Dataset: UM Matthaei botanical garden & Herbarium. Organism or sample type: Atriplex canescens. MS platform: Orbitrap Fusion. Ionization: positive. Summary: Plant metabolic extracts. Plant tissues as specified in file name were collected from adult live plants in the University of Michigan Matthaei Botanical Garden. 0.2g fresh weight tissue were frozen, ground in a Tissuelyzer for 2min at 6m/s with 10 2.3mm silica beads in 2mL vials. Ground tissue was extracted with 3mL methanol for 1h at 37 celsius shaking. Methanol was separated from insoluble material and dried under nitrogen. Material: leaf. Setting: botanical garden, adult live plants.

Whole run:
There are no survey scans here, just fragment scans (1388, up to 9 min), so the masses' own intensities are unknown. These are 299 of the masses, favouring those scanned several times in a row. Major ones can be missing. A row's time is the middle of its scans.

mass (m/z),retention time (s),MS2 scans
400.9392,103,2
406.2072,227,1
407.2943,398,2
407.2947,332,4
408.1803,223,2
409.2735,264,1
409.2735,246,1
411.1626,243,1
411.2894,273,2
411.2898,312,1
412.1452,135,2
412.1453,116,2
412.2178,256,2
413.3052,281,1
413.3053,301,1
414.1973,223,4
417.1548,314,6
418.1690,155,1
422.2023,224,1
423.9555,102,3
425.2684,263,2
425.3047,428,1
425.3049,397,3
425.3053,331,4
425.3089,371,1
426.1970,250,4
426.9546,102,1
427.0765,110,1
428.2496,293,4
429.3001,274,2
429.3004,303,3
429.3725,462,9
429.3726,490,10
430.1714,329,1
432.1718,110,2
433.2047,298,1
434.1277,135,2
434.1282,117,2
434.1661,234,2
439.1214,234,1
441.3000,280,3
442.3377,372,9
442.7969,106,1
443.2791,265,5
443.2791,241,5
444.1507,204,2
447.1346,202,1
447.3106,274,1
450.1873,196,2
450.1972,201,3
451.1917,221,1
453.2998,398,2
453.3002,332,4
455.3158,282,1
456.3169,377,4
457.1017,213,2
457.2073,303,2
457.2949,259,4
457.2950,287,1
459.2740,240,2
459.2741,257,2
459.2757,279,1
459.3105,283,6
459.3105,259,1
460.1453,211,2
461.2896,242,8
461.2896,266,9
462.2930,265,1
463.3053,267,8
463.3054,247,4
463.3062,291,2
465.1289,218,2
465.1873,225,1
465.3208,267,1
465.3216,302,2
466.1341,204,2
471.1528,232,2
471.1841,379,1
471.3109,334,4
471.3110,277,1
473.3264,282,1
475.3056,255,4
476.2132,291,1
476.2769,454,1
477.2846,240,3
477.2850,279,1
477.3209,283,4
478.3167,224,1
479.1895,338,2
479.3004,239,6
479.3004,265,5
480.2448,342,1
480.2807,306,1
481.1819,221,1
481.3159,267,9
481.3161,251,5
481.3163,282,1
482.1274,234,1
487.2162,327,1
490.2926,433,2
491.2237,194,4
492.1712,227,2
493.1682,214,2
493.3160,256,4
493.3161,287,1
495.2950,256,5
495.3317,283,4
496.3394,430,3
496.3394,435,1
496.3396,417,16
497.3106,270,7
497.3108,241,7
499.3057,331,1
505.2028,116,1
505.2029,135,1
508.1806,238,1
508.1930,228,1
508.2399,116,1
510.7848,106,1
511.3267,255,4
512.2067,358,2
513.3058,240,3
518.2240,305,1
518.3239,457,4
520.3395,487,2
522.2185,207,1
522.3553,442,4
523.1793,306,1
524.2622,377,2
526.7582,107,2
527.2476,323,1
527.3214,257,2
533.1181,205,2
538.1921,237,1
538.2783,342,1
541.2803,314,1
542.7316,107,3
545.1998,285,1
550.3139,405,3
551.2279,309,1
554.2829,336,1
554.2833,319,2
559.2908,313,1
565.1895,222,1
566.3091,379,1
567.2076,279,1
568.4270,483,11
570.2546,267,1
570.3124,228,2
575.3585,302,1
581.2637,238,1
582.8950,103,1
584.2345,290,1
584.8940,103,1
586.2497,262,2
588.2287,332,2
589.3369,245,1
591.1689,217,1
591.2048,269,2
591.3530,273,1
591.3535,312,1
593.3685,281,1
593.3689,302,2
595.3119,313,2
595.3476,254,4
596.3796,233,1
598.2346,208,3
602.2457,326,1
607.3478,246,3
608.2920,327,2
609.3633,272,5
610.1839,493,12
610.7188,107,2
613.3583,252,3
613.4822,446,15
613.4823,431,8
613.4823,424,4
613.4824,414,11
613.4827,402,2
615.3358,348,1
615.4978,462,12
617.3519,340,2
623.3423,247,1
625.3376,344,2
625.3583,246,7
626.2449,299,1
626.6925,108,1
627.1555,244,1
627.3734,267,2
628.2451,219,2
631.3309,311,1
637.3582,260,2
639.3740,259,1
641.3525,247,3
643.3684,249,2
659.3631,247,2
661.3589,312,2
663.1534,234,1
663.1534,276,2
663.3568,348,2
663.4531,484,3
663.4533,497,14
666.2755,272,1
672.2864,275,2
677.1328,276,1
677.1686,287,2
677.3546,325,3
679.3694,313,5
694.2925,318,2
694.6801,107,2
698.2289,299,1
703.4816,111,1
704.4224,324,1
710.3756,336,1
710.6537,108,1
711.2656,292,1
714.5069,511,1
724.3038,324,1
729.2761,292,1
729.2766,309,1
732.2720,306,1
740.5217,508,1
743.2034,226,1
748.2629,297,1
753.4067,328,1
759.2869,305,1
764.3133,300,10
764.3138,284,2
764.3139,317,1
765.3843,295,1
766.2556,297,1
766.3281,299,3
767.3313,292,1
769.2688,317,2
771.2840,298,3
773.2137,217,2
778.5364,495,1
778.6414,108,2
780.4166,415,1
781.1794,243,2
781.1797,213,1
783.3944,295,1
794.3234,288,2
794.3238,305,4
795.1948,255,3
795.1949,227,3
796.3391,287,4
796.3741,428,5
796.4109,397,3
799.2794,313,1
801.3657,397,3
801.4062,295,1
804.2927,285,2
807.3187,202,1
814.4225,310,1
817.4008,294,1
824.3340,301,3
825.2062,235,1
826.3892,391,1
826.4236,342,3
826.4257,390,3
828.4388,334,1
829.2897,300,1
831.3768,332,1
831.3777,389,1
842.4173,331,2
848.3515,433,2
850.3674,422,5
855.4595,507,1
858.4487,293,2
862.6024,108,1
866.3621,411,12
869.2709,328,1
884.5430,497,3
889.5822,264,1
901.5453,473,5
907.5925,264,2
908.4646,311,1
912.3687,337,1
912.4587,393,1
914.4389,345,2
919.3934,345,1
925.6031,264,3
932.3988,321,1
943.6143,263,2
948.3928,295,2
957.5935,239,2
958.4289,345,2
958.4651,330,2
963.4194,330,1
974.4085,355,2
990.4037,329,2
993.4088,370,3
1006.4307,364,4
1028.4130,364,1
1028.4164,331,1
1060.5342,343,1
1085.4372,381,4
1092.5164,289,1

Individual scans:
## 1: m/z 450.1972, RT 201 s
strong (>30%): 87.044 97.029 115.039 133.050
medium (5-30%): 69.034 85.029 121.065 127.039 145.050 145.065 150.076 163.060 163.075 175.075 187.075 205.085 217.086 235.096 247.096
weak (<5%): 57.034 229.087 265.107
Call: [M+NH4]+ of C19H28O11: osmanthuside H, OCC1(O)COC(OCC2OC(OCCc3ccc(O)cc3)C(O)C(O)C2O)C1O, or an isomer much like it. Estimated probability 0.92. Likely class: Phenols.
Peak assignments:
  247.096 C14H15O4+
  235.096 C13H15O4+
  229.087 C14H13O3+
  217.086 C13H13O3+
  205.085 C12H13O3+
  187.075 C12H11O2+
  175.075 C11H11O2+
  163.075 C10H11O2+
  163.060 C6H11O5+
  150.076 C5H12NO4+
  145.065 C10H9O+
  145.050 C6H9O4+
  133.050 C5H9O4+
  127.039 C6H7O3+
  121.065 C8H9O+
  115.039 C5H7O3+
  97.029 C5H5O2+
  87.044 C4H7O2+
  85.029 C4H5O2+
  69.034 C4H5O+
  57.034 C3H5O+

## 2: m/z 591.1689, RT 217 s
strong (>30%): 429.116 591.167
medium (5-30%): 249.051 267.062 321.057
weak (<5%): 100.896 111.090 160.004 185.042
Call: Tentatively O=C(OCc1ccccc1)c1c(OC2OC(CO)C(O)C(O)C2O)cccc1OC1OC(CO)C(O)C(O)C1O or a related isomer (C26H32O14, [M+Na]+). Estimated probability 0.51. Likely class: Organooxygen compounds.
Structure candidates for C26H32O14 [M+Na]+, most likely first:
  O=C(OCc1ccccc1)c1c(OC2OC(CO)C(O)C(O)C2O)cccc1OC1OC(CO)C(O)C(O)C1O: 0.12
  O=C(OCc1ccccc1)c1cccc(OC2OC(CO)C(O)C(O)C2O)c1OC1OC(CO)C(O)C(O)C1O: 0.11
  none of these: 0.77
Peak assignments:
  591.167 precursor
  429.116 C20H22NaO9+
  321.057 C13H14NaO8+
  267.062 C14H12NaO4+
  249.051 C14H10NaO3+
  185.042 C6H10NaO5+

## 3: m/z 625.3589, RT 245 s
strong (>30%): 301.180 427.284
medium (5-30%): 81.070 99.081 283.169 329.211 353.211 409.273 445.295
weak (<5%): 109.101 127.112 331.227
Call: [M+H-H2O]+ of C33H54O12; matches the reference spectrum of CC(C)(CCC(O)C(C)(O)C1CCC2(O)C3=CC(=O)C4CC(O)C(O)CC4(C)C3CCC12C)OC1OC(CO)C(O)C(O)C1O. A positional isomer or stereoisomer could give the same spectrum. Class: Lipids and lipid-like molecules / Steroids and steroid derivatives.
Peak assignments:
  445.295 C27H41O5+
  427.284 C27H39O4+
  329.211 C21H29O3+
  301.180 C19H25O3+
  283.169 C19H23O2+
  127.112 C8H15O+
  99.081 C6H11O+
  81.070 C6H9+

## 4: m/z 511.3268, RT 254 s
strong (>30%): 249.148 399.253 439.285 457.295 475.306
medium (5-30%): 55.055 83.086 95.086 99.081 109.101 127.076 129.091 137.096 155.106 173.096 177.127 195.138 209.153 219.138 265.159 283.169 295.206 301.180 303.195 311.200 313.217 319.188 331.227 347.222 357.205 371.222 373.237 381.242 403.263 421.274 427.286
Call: Level 3: C28H46O8 | [M+H]+ | C1(=O)C=C2C(CCC3(C)C(C(C)(O)C(O)CC(C)C(C)(O)CO)CCC23O)C2(C)CC(O)C(O)CC12 or isomer. Belongs to Lipids and lipid-like molecules > Steroids and steroid derivatives.
Peak assignments:
  475.306 C28H43O6+ loss of 2 H2O
  457.295 C28H41O5+ loss of 3 H2O
  439.285 C28H39O4+
  421.274 C28H37O3+
  399.253 C25H35O4+
  347.222 C21H31O4+
  331.227 C21H31O3+
  303.195 C19H27O3+
  249.148 C15H21O3+
  209.153 C13H21O2+
  155.106 C9H15O2+
  127.076 C7H11O2+

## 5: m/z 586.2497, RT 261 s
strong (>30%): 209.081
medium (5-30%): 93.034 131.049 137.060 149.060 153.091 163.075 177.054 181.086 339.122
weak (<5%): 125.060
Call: Tentatively Citrusin B, COc1cc(C(O)C(CO)Oc2c(OC)cc(C=CCO)cc2OC)ccc1OC1OC(CO)C(O)C(O)C1O or a related isomer (C27H36O13, [M+NH4]+). Estimated probability 0.52.
Structure candidates for C27H36O13 [M+NH4]+, most likely first:
  Citrusin B, COc1cc(C(O)C(CO)Oc2c(OC)cc(C=CCO)cc2OC)ccc1OC1OC(CO)C(O)C(O)C1O: 0.30
  Guaiacylglycerol beta-sinapyl ether 7-O-glucoside, COc1cc(C(OC2OC(CO)C(O)C(O)C2O)C(CO)Oc2c(OC)cc(C=CCO)cc2OC)ccc1O: 0.11
  COc1cc(C(O)C(CO)Oc2c(OC)cc(C=CCOC3OC(CO)C(O)C(O)C3O)cc2OC)ccc1O: 0.03
  none of these: 0.56
Peak assignments:
  209.081 C11H13O4+
  181.086 C10H13O3+
  177.054 C10H9O3+
  163.075 C10H11O2+
  153.091 C9H13O2+
  149.060 C9H9O2+
  137.060 C8H9O2+
  131.049 C9H7O+
  125.060 C7H9O2+
  93.034 C6H5O+

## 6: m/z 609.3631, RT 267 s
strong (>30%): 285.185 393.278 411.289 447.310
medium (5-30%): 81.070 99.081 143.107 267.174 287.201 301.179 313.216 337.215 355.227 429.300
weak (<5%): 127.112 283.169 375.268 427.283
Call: Tentatively CC(C)(CCC(O)C(C)(O)C1CCC2(O)C3=CC(=O)C4CC(O)CCC4(C)C3CCC12C)OC1OC(CO)C(O)C(O)C1O or a related isomer (C33H54O11, [M+H-H2O]+). Estimated probability 0.51.
Structure candidates for C33H54O11 [M+H-H2O]+, most likely first:
  CC(C)(CCC(O)C(C)(O)C1CCC2(O)C3=CC(=O)C4CC(O)CCC4(C)C3CCC12C)OC1OC(CO)C(O)C(O)C1O: 0.28
  none of these: 0.72
Peak assignments:
  447.310 C27H43O5+
  429.300 C27H41O4+
  427.283 C27H39O4+
  411.289 C27H39O3+
  355.227 C23H31O3+
  313.216 C21H29O2+
  301.179 C19H25O3+
  287.201 C19H27O2+
  285.185 C19H25O2+
  283.169 C19H23O2+
  267.174 C19H23O+
  143.107 C8H15O2+
  127.112 C8H15O+
  99.081 C6H11O+
  81.070 C6H9+

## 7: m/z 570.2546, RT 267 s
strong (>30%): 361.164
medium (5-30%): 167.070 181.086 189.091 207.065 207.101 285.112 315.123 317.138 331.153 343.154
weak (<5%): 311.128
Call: Tentatively COc1cc(C2Oc3c(OC)cc(CCCO)cc3C2COC2OC(CO)C(O)C(O)C2O)cc(OC)c1O or a related isomer (C27H36O12, [M+NH4]+). Estimated probability 0.52. Likely class: 2-arylbenzofuran flavonoids.
Peak assignments:
  361.164 C20H25O6+
  343.154 C20H23O5+
  331.153 C19H23O5+
  317.138 C18H21O5+
  315.123 C18H19O5+
  311.128 C19H19O4+
  285.112 C17H17O4+
  207.101 C12H15O3+
  207.065 C11H11O4+
  189.091 C12H13O2+
  181.086 C10H13O3+
  167.070 C9H11O3+

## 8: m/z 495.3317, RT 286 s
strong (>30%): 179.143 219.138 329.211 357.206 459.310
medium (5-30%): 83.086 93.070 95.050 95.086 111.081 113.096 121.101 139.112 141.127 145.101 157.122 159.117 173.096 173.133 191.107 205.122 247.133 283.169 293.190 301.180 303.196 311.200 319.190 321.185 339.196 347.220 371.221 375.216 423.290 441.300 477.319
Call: C28H46O7, [M+H]+, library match (level 2). SMILES CC(CC(O)C(C)(O)C1CCC2(O)C3=C(CCC12C)C1(C)CC(O)C(O)CC1C(=O)C3)C(C)(C)O.
Peak assignments:
  477.319 C28H45O6+ loss of H2O
  459.310 C28H43O5+ loss of 2 H2O
  441.300 C28H41O4+ loss of 3 H2O
  347.220 C21H31O4+
  319.190 C19H27O4+ (piece *C1CCC2(O)C3=C(CCC12C)C1(C)CC(O)C(O)CC1C(=O)C3)
  303.196 C19H27O3+
  247.133 C15H19O3+
  219.138 C14H19O2+
  191.107 C12H15O2+
  179.143 C12H19O+
  173.133 C13H17+
  173.096 C12H13O+
  159.117 C12H15+
  157.122 C9H17O2+
  145.101 C11H13+
  139.112 C9H15O+
  121.101 C9H13+
  113.096 C7H13O+
  111.081 C7H11O+
  95.086 C7H11+
  95.050 C6H7O+
  93.070 C7H9+
  83.086 C6H11+

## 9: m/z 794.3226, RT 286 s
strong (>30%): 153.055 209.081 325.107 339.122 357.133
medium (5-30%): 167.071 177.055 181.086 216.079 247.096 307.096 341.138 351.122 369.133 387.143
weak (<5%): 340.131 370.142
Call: Tentatively COc1cc(C(O)C(CO)Oc2c(OC)cc(C3OC(c4cc(OC)c(O)c(OC)c4)C4COCC34)cc2OC)ccc1OC1OC(CO)C(O)C(O)C1O or a related isomer (C38H48O17, [M+NH4]+). Estimated probability 0.51. Likely class: Lignan glycosides.
Peak assignments:
  387.143 C21H23O7+
  369.133 C21H21O6+
  357.133 C20H21O6+
  351.122 C21H19O5+
  341.138 C20H21O5+
  339.122 C20H19O5+
  325.107 C19H17O5+
  307.096 C19H15O4+
  247.096 C14H15O4+
  209.081 C11H13O4+
  181.086 C10H13O3+
  177.055 C10H9O3+
  167.071 C9H11O3+
  153.055 C8H9O3+

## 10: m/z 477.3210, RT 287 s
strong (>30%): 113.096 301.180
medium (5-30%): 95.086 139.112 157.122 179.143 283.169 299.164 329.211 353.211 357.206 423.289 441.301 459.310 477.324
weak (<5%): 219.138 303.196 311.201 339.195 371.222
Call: Elutes with scan 8, and the two masses fit one molecule, C28H46O7, as [M+H]+ there and [M+H-H2O]+ here. Going by this scan only: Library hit: Makisteron-A; C28H46O7; [M+H-H2O]+; CC(CC(O)C(C)(O)C1CCC2(O)C3=CC(=O)C4CC(O)C(O)CC4(C)C3CCC12C)C(C)(C)O.
Peak assignments:
  477.324 precursor
  441.301 C28H41O4+ loss of 2 H2O
  423.289 C28H39O3+ loss of 3 H2O
  329.211 C21H29O3+
  303.196 C19H27O3+
  301.180 C19H25O3+
  157.122 C9H17O2+
  139.112 C9H15O+
  113.096 C7H13O+
  95.086 C7H11+

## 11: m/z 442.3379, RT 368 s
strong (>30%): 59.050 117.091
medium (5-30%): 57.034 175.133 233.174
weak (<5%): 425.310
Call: [M+NH4]+ of C21H44O8, probably PPG (7), CC(O)COC(C)COC(C)COC(C)COC(C)COC(C)COC(C)CO. Estimated probability 0.86.
Structure candidates for C21H44O8 [M+NH4]+, most likely first:
  PPG (7), CC(O)COC(C)COC(C)COC(C)COC(C)COC(C)COC(C)CO: 0.86
  CC(O)COCC(C)OCC(C)OCC(C)OCC(C)OCC(C)OCC(C)O: 0.03
  none of these: 0.11
Peak assignments:
  425.310 C21H45O8+ loss of NH3
  233.174 C12H25O4+
  175.133 C9H19O3+
  117.091 C6H13O2+
  59.050 C3H7O+
  57.034 C3H5O+

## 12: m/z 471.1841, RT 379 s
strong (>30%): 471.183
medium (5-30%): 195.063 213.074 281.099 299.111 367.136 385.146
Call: [M+Na]+ of C20H32O11, probably CC(O)CC(=O)OC(C)CC(=O)OC(C)CC(=O)OC(C)CC(=O)OC(C)CC(=O)O. Estimated probability 0.78. Likely class: Carboxylic acids and derivatives.
Structure candidates for C20H32O11 [M+Na]+, most likely first:
  CC(O)CC(=O)OC(C)CC(=O)OC(C)CC(=O)OC(C)CC(=O)OC(C)CC(=O)O: 0.78
  none of these: 0.22
Peak assignments:
  471.183 precursor
  385.146 C16H26NaO9+ loss of C4H6O2
  367.136 C16H24NaO8+
  299.111 C12H20NaO7+
  281.099 C12H18NaO6+
  213.074 C8H14NaO5+
  195.063 C8H12NaO4+

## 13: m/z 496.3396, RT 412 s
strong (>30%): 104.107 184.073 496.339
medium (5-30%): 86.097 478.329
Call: LPC 16:0, C24H50NO7P, [M+H]+; lysophosphatidylcholine by its class-specific fragments.
Peak assignments:
  496.339 precursor
  478.329 C24H49NO6P+ loss of H2O
  184.073 C5H15NO4P+
  104.107 C5H14NO+
  86.097 C5H12N+

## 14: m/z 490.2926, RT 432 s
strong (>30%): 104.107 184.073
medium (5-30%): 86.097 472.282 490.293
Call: Level 3: LPC 16:3 | C24H44NO7P | [M+H]+.
Peak assignments:
  490.293 precursor
  472.282 C24H43NO6P+ loss of H2O
  184.073 C5H15NO4P+
  104.107 C5H14NO+
  86.097 C5H12N+

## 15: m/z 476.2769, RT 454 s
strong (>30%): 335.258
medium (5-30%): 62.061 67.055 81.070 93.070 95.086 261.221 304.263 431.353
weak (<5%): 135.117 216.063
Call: Lipid: LPE 18:3 (C23H42NO7P, [M+H]+).
Peak assignments:
  335.258 C21H35O3+
  304.263 C20H34NO+
  261.221 C18H29O+
  216.063 C5H15NO6P+
  135.117 C10H15+
  95.086 C7H11+
  93.070 C7H9+
  81.070 C6H9+
  67.055 C5H7+
  62.061 C2H8NO+

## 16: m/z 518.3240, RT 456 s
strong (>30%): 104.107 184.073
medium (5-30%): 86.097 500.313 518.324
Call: Lipid: LPC 18:3 (C26H48NO7P, [M+H]+).
Peak assignments:
  518.324 precursor
  500.313 C26H47NO6P+ loss of H2O
  184.073 C5H15NO4P+
  104.107 C5H14NO+
  86.097 C5H12N+

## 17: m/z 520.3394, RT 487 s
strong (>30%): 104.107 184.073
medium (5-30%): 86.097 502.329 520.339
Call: lysophosphatidylcholine; LPC 18:2; C26H50NO7P; [M+H]+.
Peak assignments:
  520.339 precursor
  502.329 C26H49NO6P+ loss of H2O
  184.073 C5H15NO4P+
  104.107 C5H14NO+
  86.097 C5H12N+

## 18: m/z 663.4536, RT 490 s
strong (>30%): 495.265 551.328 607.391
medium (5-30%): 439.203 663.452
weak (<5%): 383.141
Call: C42H63O4P, seen as [M+H]+. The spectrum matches Tris(2,4-di-tert-butylphenyl)phosphate, CC(C)(C)c1ccc(OP(=O)(Oc2ccc(C(C)(C)C)cc2C(C)(C)C)Oc2ccc(C(C)(C)C)cc2C(C)(C)C)c(C(C)(C)C)c1 (MSI level 2). Belongs to Organic acids and derivatives > Organic phosphoric acids and derivatives.
Peak assignments:
  663.452 precursor
  607.391 C38H56O4P+ loss of C4H8
  551.328 C34H48O4P+
  495.265 C30H40O4P+
  439.203 C26H32O4P+
  383.141 C22H24O4P+

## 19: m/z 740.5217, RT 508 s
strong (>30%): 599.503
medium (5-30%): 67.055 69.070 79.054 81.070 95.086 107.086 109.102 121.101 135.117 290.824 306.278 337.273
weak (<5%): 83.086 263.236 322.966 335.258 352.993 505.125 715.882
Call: Fragments are those of a phosphatidylethanolamine. Mass fits PE 36:4, C41H74NO8P, as [M+H]+.
Peak assignments:
  599.503 C39H67O4+
  337.273 C21H37O3+
  335.258 C21H35O3+
  306.278 C20H36NO+
  263.236 C18H31O+
  135.117 C10H15+
  121.101 C9H13+
  109.102 C8H13+
  107.086 C8H11+
  95.086 C7H11+
  83.086 C6H11+
  81.070 C6H9+
  79.054 C6H7+
  69.070 C5H9+
  67.055 C5H7+

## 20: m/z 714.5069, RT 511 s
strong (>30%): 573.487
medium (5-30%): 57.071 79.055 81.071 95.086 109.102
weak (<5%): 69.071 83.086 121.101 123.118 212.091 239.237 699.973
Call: Fragments are those of a phosphatidylethanolamine. Mass fits PE 34:3, C39H72NO8P, as [M+H]+.
Peak assignments:
  573.487 C37H65O4+
  239.237 C16H31O+
  123.118 C9H15+
  121.101 C9H13+
  109.102 C8H13+
  95.086 C7H11+
  83.086 C6H11+
  81.071 C6H9+
  79.055 C6H7+
  69.071 C5H9+
  57.071 C4H9+

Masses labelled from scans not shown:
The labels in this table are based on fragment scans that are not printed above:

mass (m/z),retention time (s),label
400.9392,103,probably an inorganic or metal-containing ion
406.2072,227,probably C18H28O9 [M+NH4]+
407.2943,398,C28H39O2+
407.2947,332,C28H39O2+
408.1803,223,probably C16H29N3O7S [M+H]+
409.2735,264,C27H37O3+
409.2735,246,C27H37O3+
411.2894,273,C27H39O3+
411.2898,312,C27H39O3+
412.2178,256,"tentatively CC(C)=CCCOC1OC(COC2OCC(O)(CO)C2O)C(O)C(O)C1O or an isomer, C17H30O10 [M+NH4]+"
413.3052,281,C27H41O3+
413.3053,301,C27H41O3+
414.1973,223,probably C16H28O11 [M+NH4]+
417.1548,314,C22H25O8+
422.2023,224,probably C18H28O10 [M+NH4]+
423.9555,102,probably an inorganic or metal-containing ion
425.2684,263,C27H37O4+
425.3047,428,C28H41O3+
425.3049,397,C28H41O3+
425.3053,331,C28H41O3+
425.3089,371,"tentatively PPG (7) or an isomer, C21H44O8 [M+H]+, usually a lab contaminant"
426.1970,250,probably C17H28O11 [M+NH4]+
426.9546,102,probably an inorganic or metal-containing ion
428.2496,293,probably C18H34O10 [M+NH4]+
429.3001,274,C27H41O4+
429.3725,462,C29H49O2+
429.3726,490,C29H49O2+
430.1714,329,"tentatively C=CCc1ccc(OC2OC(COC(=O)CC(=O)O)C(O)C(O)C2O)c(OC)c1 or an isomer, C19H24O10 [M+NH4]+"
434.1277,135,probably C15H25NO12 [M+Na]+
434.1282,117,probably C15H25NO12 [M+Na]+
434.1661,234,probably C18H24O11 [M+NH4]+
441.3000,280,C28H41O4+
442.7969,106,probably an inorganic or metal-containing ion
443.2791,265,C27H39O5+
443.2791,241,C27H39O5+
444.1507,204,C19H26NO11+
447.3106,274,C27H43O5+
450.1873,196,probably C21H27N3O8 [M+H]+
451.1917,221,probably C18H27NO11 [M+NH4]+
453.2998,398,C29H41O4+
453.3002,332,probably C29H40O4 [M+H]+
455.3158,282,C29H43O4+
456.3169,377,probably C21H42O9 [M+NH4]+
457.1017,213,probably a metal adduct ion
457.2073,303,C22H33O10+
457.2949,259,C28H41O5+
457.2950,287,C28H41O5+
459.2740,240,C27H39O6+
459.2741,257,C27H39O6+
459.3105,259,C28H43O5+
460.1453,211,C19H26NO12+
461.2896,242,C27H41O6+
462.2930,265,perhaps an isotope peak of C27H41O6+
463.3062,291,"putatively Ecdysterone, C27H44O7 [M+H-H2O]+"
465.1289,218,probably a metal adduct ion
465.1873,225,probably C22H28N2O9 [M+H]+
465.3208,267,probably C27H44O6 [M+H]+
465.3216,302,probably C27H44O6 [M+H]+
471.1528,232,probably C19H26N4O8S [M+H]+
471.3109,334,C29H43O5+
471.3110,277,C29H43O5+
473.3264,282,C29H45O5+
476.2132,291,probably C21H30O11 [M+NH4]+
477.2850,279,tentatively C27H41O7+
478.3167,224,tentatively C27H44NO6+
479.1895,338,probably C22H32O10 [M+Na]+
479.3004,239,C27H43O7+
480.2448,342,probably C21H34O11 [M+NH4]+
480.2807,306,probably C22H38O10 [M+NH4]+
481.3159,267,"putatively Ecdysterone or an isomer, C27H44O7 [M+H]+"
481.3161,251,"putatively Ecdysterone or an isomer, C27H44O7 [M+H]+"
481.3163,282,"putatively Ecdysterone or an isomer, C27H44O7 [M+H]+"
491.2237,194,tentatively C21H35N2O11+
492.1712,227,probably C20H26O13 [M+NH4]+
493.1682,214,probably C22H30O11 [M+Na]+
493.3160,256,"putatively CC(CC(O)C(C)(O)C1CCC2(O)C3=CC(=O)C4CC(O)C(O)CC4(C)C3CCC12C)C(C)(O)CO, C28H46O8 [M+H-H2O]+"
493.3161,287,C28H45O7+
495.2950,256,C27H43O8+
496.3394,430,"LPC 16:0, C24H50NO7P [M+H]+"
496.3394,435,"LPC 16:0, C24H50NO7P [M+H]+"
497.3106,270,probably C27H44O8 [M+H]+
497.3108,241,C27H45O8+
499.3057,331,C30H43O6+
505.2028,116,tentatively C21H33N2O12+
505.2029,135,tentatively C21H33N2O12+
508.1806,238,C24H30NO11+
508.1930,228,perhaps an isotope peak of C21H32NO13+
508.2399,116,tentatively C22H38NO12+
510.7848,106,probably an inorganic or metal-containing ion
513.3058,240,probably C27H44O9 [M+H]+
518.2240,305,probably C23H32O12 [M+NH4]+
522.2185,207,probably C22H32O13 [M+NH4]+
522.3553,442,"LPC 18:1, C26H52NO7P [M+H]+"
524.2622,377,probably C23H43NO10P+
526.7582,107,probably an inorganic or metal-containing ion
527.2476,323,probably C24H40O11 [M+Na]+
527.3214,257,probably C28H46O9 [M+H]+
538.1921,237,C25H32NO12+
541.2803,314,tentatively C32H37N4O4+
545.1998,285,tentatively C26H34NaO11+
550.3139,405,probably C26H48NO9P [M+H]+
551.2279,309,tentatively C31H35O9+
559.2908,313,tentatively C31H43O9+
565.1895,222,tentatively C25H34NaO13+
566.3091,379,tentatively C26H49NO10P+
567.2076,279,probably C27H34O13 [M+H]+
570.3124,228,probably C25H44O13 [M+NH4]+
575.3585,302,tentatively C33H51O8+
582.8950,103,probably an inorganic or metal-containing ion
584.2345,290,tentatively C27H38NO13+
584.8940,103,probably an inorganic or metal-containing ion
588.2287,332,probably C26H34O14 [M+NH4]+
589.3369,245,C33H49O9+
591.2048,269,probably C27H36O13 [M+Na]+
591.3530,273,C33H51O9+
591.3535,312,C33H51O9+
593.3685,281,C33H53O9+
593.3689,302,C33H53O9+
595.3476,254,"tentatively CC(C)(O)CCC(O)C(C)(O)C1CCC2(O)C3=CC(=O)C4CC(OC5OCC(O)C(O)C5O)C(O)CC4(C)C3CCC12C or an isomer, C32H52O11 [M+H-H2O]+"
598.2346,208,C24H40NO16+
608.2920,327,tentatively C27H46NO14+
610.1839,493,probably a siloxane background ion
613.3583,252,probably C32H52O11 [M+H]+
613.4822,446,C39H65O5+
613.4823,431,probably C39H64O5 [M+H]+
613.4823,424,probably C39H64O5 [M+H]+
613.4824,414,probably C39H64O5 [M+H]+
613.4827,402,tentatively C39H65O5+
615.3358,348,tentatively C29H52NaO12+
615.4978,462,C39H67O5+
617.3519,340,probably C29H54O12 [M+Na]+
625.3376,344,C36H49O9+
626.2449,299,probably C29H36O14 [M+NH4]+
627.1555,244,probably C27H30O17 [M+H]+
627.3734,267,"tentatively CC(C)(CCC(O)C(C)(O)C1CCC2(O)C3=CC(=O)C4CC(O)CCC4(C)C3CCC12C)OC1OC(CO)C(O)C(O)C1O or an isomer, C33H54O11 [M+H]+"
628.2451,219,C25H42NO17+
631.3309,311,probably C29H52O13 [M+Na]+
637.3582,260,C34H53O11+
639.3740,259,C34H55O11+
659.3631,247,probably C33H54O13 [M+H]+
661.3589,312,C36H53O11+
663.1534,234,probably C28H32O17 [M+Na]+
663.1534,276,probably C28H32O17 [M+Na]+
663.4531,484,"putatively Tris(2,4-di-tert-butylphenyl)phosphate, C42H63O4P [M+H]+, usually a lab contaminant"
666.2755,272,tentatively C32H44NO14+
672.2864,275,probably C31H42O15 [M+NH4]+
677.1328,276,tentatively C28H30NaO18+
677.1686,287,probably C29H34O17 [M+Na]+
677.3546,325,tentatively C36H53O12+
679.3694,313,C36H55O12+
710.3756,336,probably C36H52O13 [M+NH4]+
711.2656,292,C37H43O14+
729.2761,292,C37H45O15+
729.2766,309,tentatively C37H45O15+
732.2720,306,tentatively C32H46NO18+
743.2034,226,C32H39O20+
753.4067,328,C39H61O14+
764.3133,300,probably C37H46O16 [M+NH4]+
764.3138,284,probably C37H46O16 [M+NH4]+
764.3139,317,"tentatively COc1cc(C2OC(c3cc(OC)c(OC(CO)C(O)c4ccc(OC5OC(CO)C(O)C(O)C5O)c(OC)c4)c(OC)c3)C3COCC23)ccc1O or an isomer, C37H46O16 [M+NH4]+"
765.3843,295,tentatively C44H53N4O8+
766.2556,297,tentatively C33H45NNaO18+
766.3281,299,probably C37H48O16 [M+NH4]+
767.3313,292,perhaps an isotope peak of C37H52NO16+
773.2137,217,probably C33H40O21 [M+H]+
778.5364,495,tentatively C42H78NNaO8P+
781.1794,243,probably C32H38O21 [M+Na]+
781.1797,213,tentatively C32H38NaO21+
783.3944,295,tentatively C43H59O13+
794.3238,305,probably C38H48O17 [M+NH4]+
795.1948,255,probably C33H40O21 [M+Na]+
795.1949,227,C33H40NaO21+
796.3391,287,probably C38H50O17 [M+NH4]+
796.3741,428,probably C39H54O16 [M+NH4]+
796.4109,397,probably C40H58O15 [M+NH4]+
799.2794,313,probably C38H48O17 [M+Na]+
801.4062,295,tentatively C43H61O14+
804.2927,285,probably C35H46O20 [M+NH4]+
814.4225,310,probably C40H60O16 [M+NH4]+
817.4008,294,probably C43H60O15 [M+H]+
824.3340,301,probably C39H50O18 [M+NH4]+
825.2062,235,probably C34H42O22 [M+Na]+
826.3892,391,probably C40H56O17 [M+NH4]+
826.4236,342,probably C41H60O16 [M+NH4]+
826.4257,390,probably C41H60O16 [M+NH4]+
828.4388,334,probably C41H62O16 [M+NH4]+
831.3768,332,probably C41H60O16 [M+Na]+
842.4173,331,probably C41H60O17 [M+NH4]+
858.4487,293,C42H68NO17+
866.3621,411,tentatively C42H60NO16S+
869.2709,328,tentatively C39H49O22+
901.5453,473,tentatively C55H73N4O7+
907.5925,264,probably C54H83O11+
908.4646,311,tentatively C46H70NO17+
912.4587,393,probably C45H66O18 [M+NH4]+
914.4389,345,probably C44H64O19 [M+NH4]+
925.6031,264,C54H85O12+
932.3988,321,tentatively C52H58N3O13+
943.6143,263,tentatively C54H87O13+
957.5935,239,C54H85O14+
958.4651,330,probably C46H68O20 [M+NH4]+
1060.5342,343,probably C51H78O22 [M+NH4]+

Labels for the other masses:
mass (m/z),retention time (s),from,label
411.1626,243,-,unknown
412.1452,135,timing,probably [M+H]+ of the molecule that gives 434.1277 (C15H25NO12)
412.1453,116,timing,probably [M+H]+ of the molecule that gives 434.1282 (C15H25NO12)
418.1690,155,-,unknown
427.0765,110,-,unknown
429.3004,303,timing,probably [M+H-2H2O]+ of the molecule that gives 465.3216 (C27H44O6)
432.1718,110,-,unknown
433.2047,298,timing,probably [M+Na]+ of the molecule that gives 428.2496 (C18H34O10)
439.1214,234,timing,probably [M+Na]+ of the molecule that gives 434.1661 (C18H24O11)
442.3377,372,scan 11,"likely PPG (7), C21H44O8 [M+NH4]+, usually a lab contaminant"
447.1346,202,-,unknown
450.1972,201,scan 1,"osmanthuside H or an isomer, C19H28O11 [M+NH4]+"
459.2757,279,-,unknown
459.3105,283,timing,probably [M+H-2H2O]+ of the molecule that gives 495.3317 (C28H46O7)
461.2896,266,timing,probably [M+H-2H2O]+ of the molecule that gives 497.3106 (C27H44O8)
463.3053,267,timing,probably [M+H-H2O]+ of the molecule that gives 481.3159 (putatively Ecdysterone or an isomer)
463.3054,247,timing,probably [M+H-H2O]+ of the molecule that gives 481.3161 (putatively Ecdysterone or an isomer)
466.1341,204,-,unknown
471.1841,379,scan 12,"likely CC(O)CC(=O)OC(C)CC(=O)OC(C)CC(=O)OC(C)CC(=O)OC(C)CC(=O)O, C20H32O11 [M+Na]+"
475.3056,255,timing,probably [M+H-2H2O]+ of the molecule that gives 493.3160 (C28H46O8)
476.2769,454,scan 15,"LPE 18:3, C23H42NO7P [M+H]+"
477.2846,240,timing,probably [M+H-2H2O]+ of the molecule that gives 513.3058 (C27H44O9)
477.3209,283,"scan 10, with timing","putatively Makisteron-A, C28H46O7 [M+H-H2O]+, though it may just be [M+H-H2O]+ of the molecule that gives 495.3317 (C28H46O7)"
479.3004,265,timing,probably [M+H-H2O]+ of the molecule that gives 497.3106 (C27H44O8)
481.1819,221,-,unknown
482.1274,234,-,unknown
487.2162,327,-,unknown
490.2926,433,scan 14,"LPC 16:3, C24H44NO7P [M+H]+"
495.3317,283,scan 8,"putatively CC(CC(O)C(C)(O)C1CCC2(O)C3=C(CCC12C)C1(C)CC(O)C(O)CC1C(=O)C3)C(C)(C)O, C28H46O7 [M+H]+"
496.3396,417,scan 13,"LPC 16:0, C24H50NO7P [M+H]+"
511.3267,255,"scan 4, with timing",probably [M+H]+ of the molecule that gives 493.3160 (C28H46O8)
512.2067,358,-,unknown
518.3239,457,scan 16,"LPC 18:3, C26H48NO7P [M+H]+"
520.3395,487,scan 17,"LPC 18:2, C26H50NO7P [M+H]+"
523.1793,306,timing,probably [M+Na]+ of the molecule that gives 518.2240 (C23H32O12)
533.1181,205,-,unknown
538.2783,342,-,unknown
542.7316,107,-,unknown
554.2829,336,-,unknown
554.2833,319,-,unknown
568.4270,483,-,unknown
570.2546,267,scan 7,"tentatively COc1cc(C2Oc3c(OC)cc(CCCO)cc3C2COC2OC(CO)C(O)C(O)C2O)cc(OC)c1O or an isomer, C27H36O12 [M+NH4]+"
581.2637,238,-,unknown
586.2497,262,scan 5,"tentatively Citrusin B or an isomer, C27H36O13 [M+NH4]+"
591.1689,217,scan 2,"tentatively O=C(OCc1ccccc1)c1c(OC2OC(CO)C(O)C(O)C2O)cccc1OC1OC(CO)C(O)C(O)C1O or an isomer, C26H32O14 [M+Na]+"
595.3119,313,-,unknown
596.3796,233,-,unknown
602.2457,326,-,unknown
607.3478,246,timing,probably [M+H-2H2O]+ of the molecule that gives 625.3583 (C33H54O12)
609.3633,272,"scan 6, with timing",probably [M+H-H2O]+ of the molecule that gives 627.3734 (C33H54O11)
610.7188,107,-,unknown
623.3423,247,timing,probably [M+H-2H2O]+ of the molecule that gives 659.3631 (C33H54O13)
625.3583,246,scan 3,"putatively CC(C)(CCC(O)C(C)(O)C1CCC2(O)C3=CC(=O)C4CC(O)C(O)CC4(C)C3CCC12C)OC1OC(CO)C(O)C(O)C1O or an isomer, C33H54O12 [M+H-H2O]+"
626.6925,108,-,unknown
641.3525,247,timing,probably [M+H-H2O]+ of the molecule that gives 659.3631 (C33H54O13)
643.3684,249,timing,probably [M+H]+ of the molecule that gives 625.3583 (C33H54O12)
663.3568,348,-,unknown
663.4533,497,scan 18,"putatively Tris(2,4-di-tert-butylphenyl)phosphate, C42H63O4P [M+H]+, usually a lab contaminant"
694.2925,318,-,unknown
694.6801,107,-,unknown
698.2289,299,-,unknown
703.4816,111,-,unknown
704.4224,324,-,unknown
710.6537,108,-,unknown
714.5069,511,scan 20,"PE 34:3, C39H72NO8P [M+H]+"
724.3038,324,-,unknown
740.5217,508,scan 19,"PE 36:4, C41H74NO8P [M+H]+"
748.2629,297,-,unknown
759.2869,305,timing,probably [M+H-H2O]+ of the molecule that gives 794.3238 (C38H48O17)
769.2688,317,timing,probably [M+Na]+ of the molecule that gives 764.3139 (C37H46O16)
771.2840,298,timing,probably [M+Na]+ of the molecule that gives 766.3281 (C37H48O16)
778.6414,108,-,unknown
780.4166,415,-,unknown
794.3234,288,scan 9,"tentatively COc1cc(C(O)C(CO)Oc2c(OC)cc(C3OC(c4cc(OC)c(O)c(OC)c4)C4COCC34)cc2OC)ccc1OC1OC(CO)C(O)C(O)C1O or an isomer, C38H48O17 [M+NH4]+"
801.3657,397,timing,probably [M+Na]+ of the molecule that gives 796.4109 (C40H58O15)
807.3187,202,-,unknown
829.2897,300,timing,probably [M+Na]+ of the molecule that gives 824.3340 (C39H50O18)
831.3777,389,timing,probably [M+Na]+ of the molecule that gives 826.4257 (C41H60O16)
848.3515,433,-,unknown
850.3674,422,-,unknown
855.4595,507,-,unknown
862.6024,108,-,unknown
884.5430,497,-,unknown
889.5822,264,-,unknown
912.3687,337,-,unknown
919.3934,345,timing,probably [M+Na]+ of the molecule that gives 914.4389 (C44H64O19)
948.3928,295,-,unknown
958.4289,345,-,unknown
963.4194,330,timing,probably [M+Na]+ of the molecule that gives 958.4651 (C46H68O20)
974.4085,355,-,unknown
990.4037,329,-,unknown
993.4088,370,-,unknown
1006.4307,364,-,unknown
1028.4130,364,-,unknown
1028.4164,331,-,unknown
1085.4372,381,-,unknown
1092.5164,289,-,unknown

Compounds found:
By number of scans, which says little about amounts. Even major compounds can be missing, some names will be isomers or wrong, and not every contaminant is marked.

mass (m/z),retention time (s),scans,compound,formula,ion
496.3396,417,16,LPC 16:0,C24H50NO7P,[M+H]+
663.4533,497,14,"putatively Tris(2,4-di-tert-butylphenyl)phosphate, usually a lab contaminant",C42H63O4P,[M+H]+
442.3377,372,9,"likely PPG (7), usually a lab contaminant",C21H44O8,[M+NH4]+
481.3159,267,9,putatively Ecdysterone or an isomer,C27H44O7,[M+H]+
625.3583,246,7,putatively CC(C)(CCC(O)C(C)(O)C1CCC2(O)C3=CC(=O)C4CC(O)C(O)CC4(C)C3CCC12C)OC1OC(CO)C(O)C(O)C1O or an isomer,C33H54O12,[M+H-H2O]+
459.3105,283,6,putatively CC(CC(O)C(C)(O)C1CCC2(O)C3=C(CCC12C)C1(C)CC(O)C(O)CC1C(=O)C3)C(C)(C)O,C28H46O7,probably [M+H-2H2O]+
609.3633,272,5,tentatively CC(C)(CCC(O)C(C)(O)C1CCC2(O)C3=CC(=O)C4CC(O)CCC4(C)C3CCC12C)OC1OC(CO)C(O)C(O)C1O or an isomer,C33H54O11,probably [M+H-H2O]+
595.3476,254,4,tentatively CC(C)(O)CCC(O)C(C)(O)C1CCC2(O)C3=CC(=O)C4CC(OC5OCC(O)C(O)C5O)C(O)CC4(C)C3CCC12C or an isomer,C32H52O11,[M+H-H2O]+
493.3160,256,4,putatively CC(CC(O)C(C)(O)C1CCC2(O)C3=CC(=O)C4CC(O)C(O)CC4(C)C3CCC12C)C(C)(O)CO,C28H46O8,[M+H-H2O]+
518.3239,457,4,LPC 18:3,C26H48NO7P,[M+H]+
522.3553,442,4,LPC 18:1,C26H52NO7P,[M+H]+
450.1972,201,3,osmanthuside H or an isomer,C19H28O11,[M+NH4]+
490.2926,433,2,LPC 16:3,C24H44NO7P,[M+H]+
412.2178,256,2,tentatively CC(C)=CCCOC1OC(COC2OCC(O)(CO)C2O)C(O)C(O)C1O or an isomer,C17H30O10,[M+NH4]+
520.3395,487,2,LPC 18:2,C26H50NO7P,[M+H]+
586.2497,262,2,tentatively Citrusin B or an isomer,C27H36O13,[M+NH4]+
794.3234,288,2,tentatively COc1cc(C(O)C(CO)Oc2c(OC)cc(C3OC(c4cc(OC)c(O)c(OC)c4)C4COCC34)cc2OC)ccc1OC1OC(CO)C(O)C(O)C1O or an isomer,C38H48O17,[M+NH4]+
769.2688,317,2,tentatively COc1cc(C2OC(c3cc(OC)c(OC(CO)C(O)c4ccc(OC5OC(CO)C(O)C(O)C5O)c(OC)c4)c(OC)c3)C3COCC23)ccc1O or an isomer,C37H46O16,probably [M+Na]+
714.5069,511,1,PE 34:3,C39H72NO8P,[M+H]+
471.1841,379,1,likely CC(O)CC(=O)OC(C)CC(=O)OC(C)CC(=O)OC(C)CC(=O)OC(C)CC(=O)O,C20H32O11,[M+Na]+
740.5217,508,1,PE 36:4,C41H74NO8P,[M+H]+
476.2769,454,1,LPE 18:3,C23H42NO7P,[M+H]+
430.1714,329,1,tentatively C=CCc1ccc(OC2OC(COC(=O)CC(=O)O)C(O)C(O)C2O)c(OC)c1 or an isomer,C19H24O10,[M+NH4]+
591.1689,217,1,tentatively O=C(OCc1ccccc1)c1c(OC2OC(CO)C(O)C(O)C2O)cccc1OC1OC(CO)C(O)C(O)C1O or an isomer,C26H32O14,[M+Na]+
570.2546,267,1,tentatively COc1cc(C2Oc3c(OC)cc(CCCO)cc3C2COC2OC(CO)C(O)C(O)C2O)cc(OC)c1O or an isomer,C27H36O12,[M+NH4]+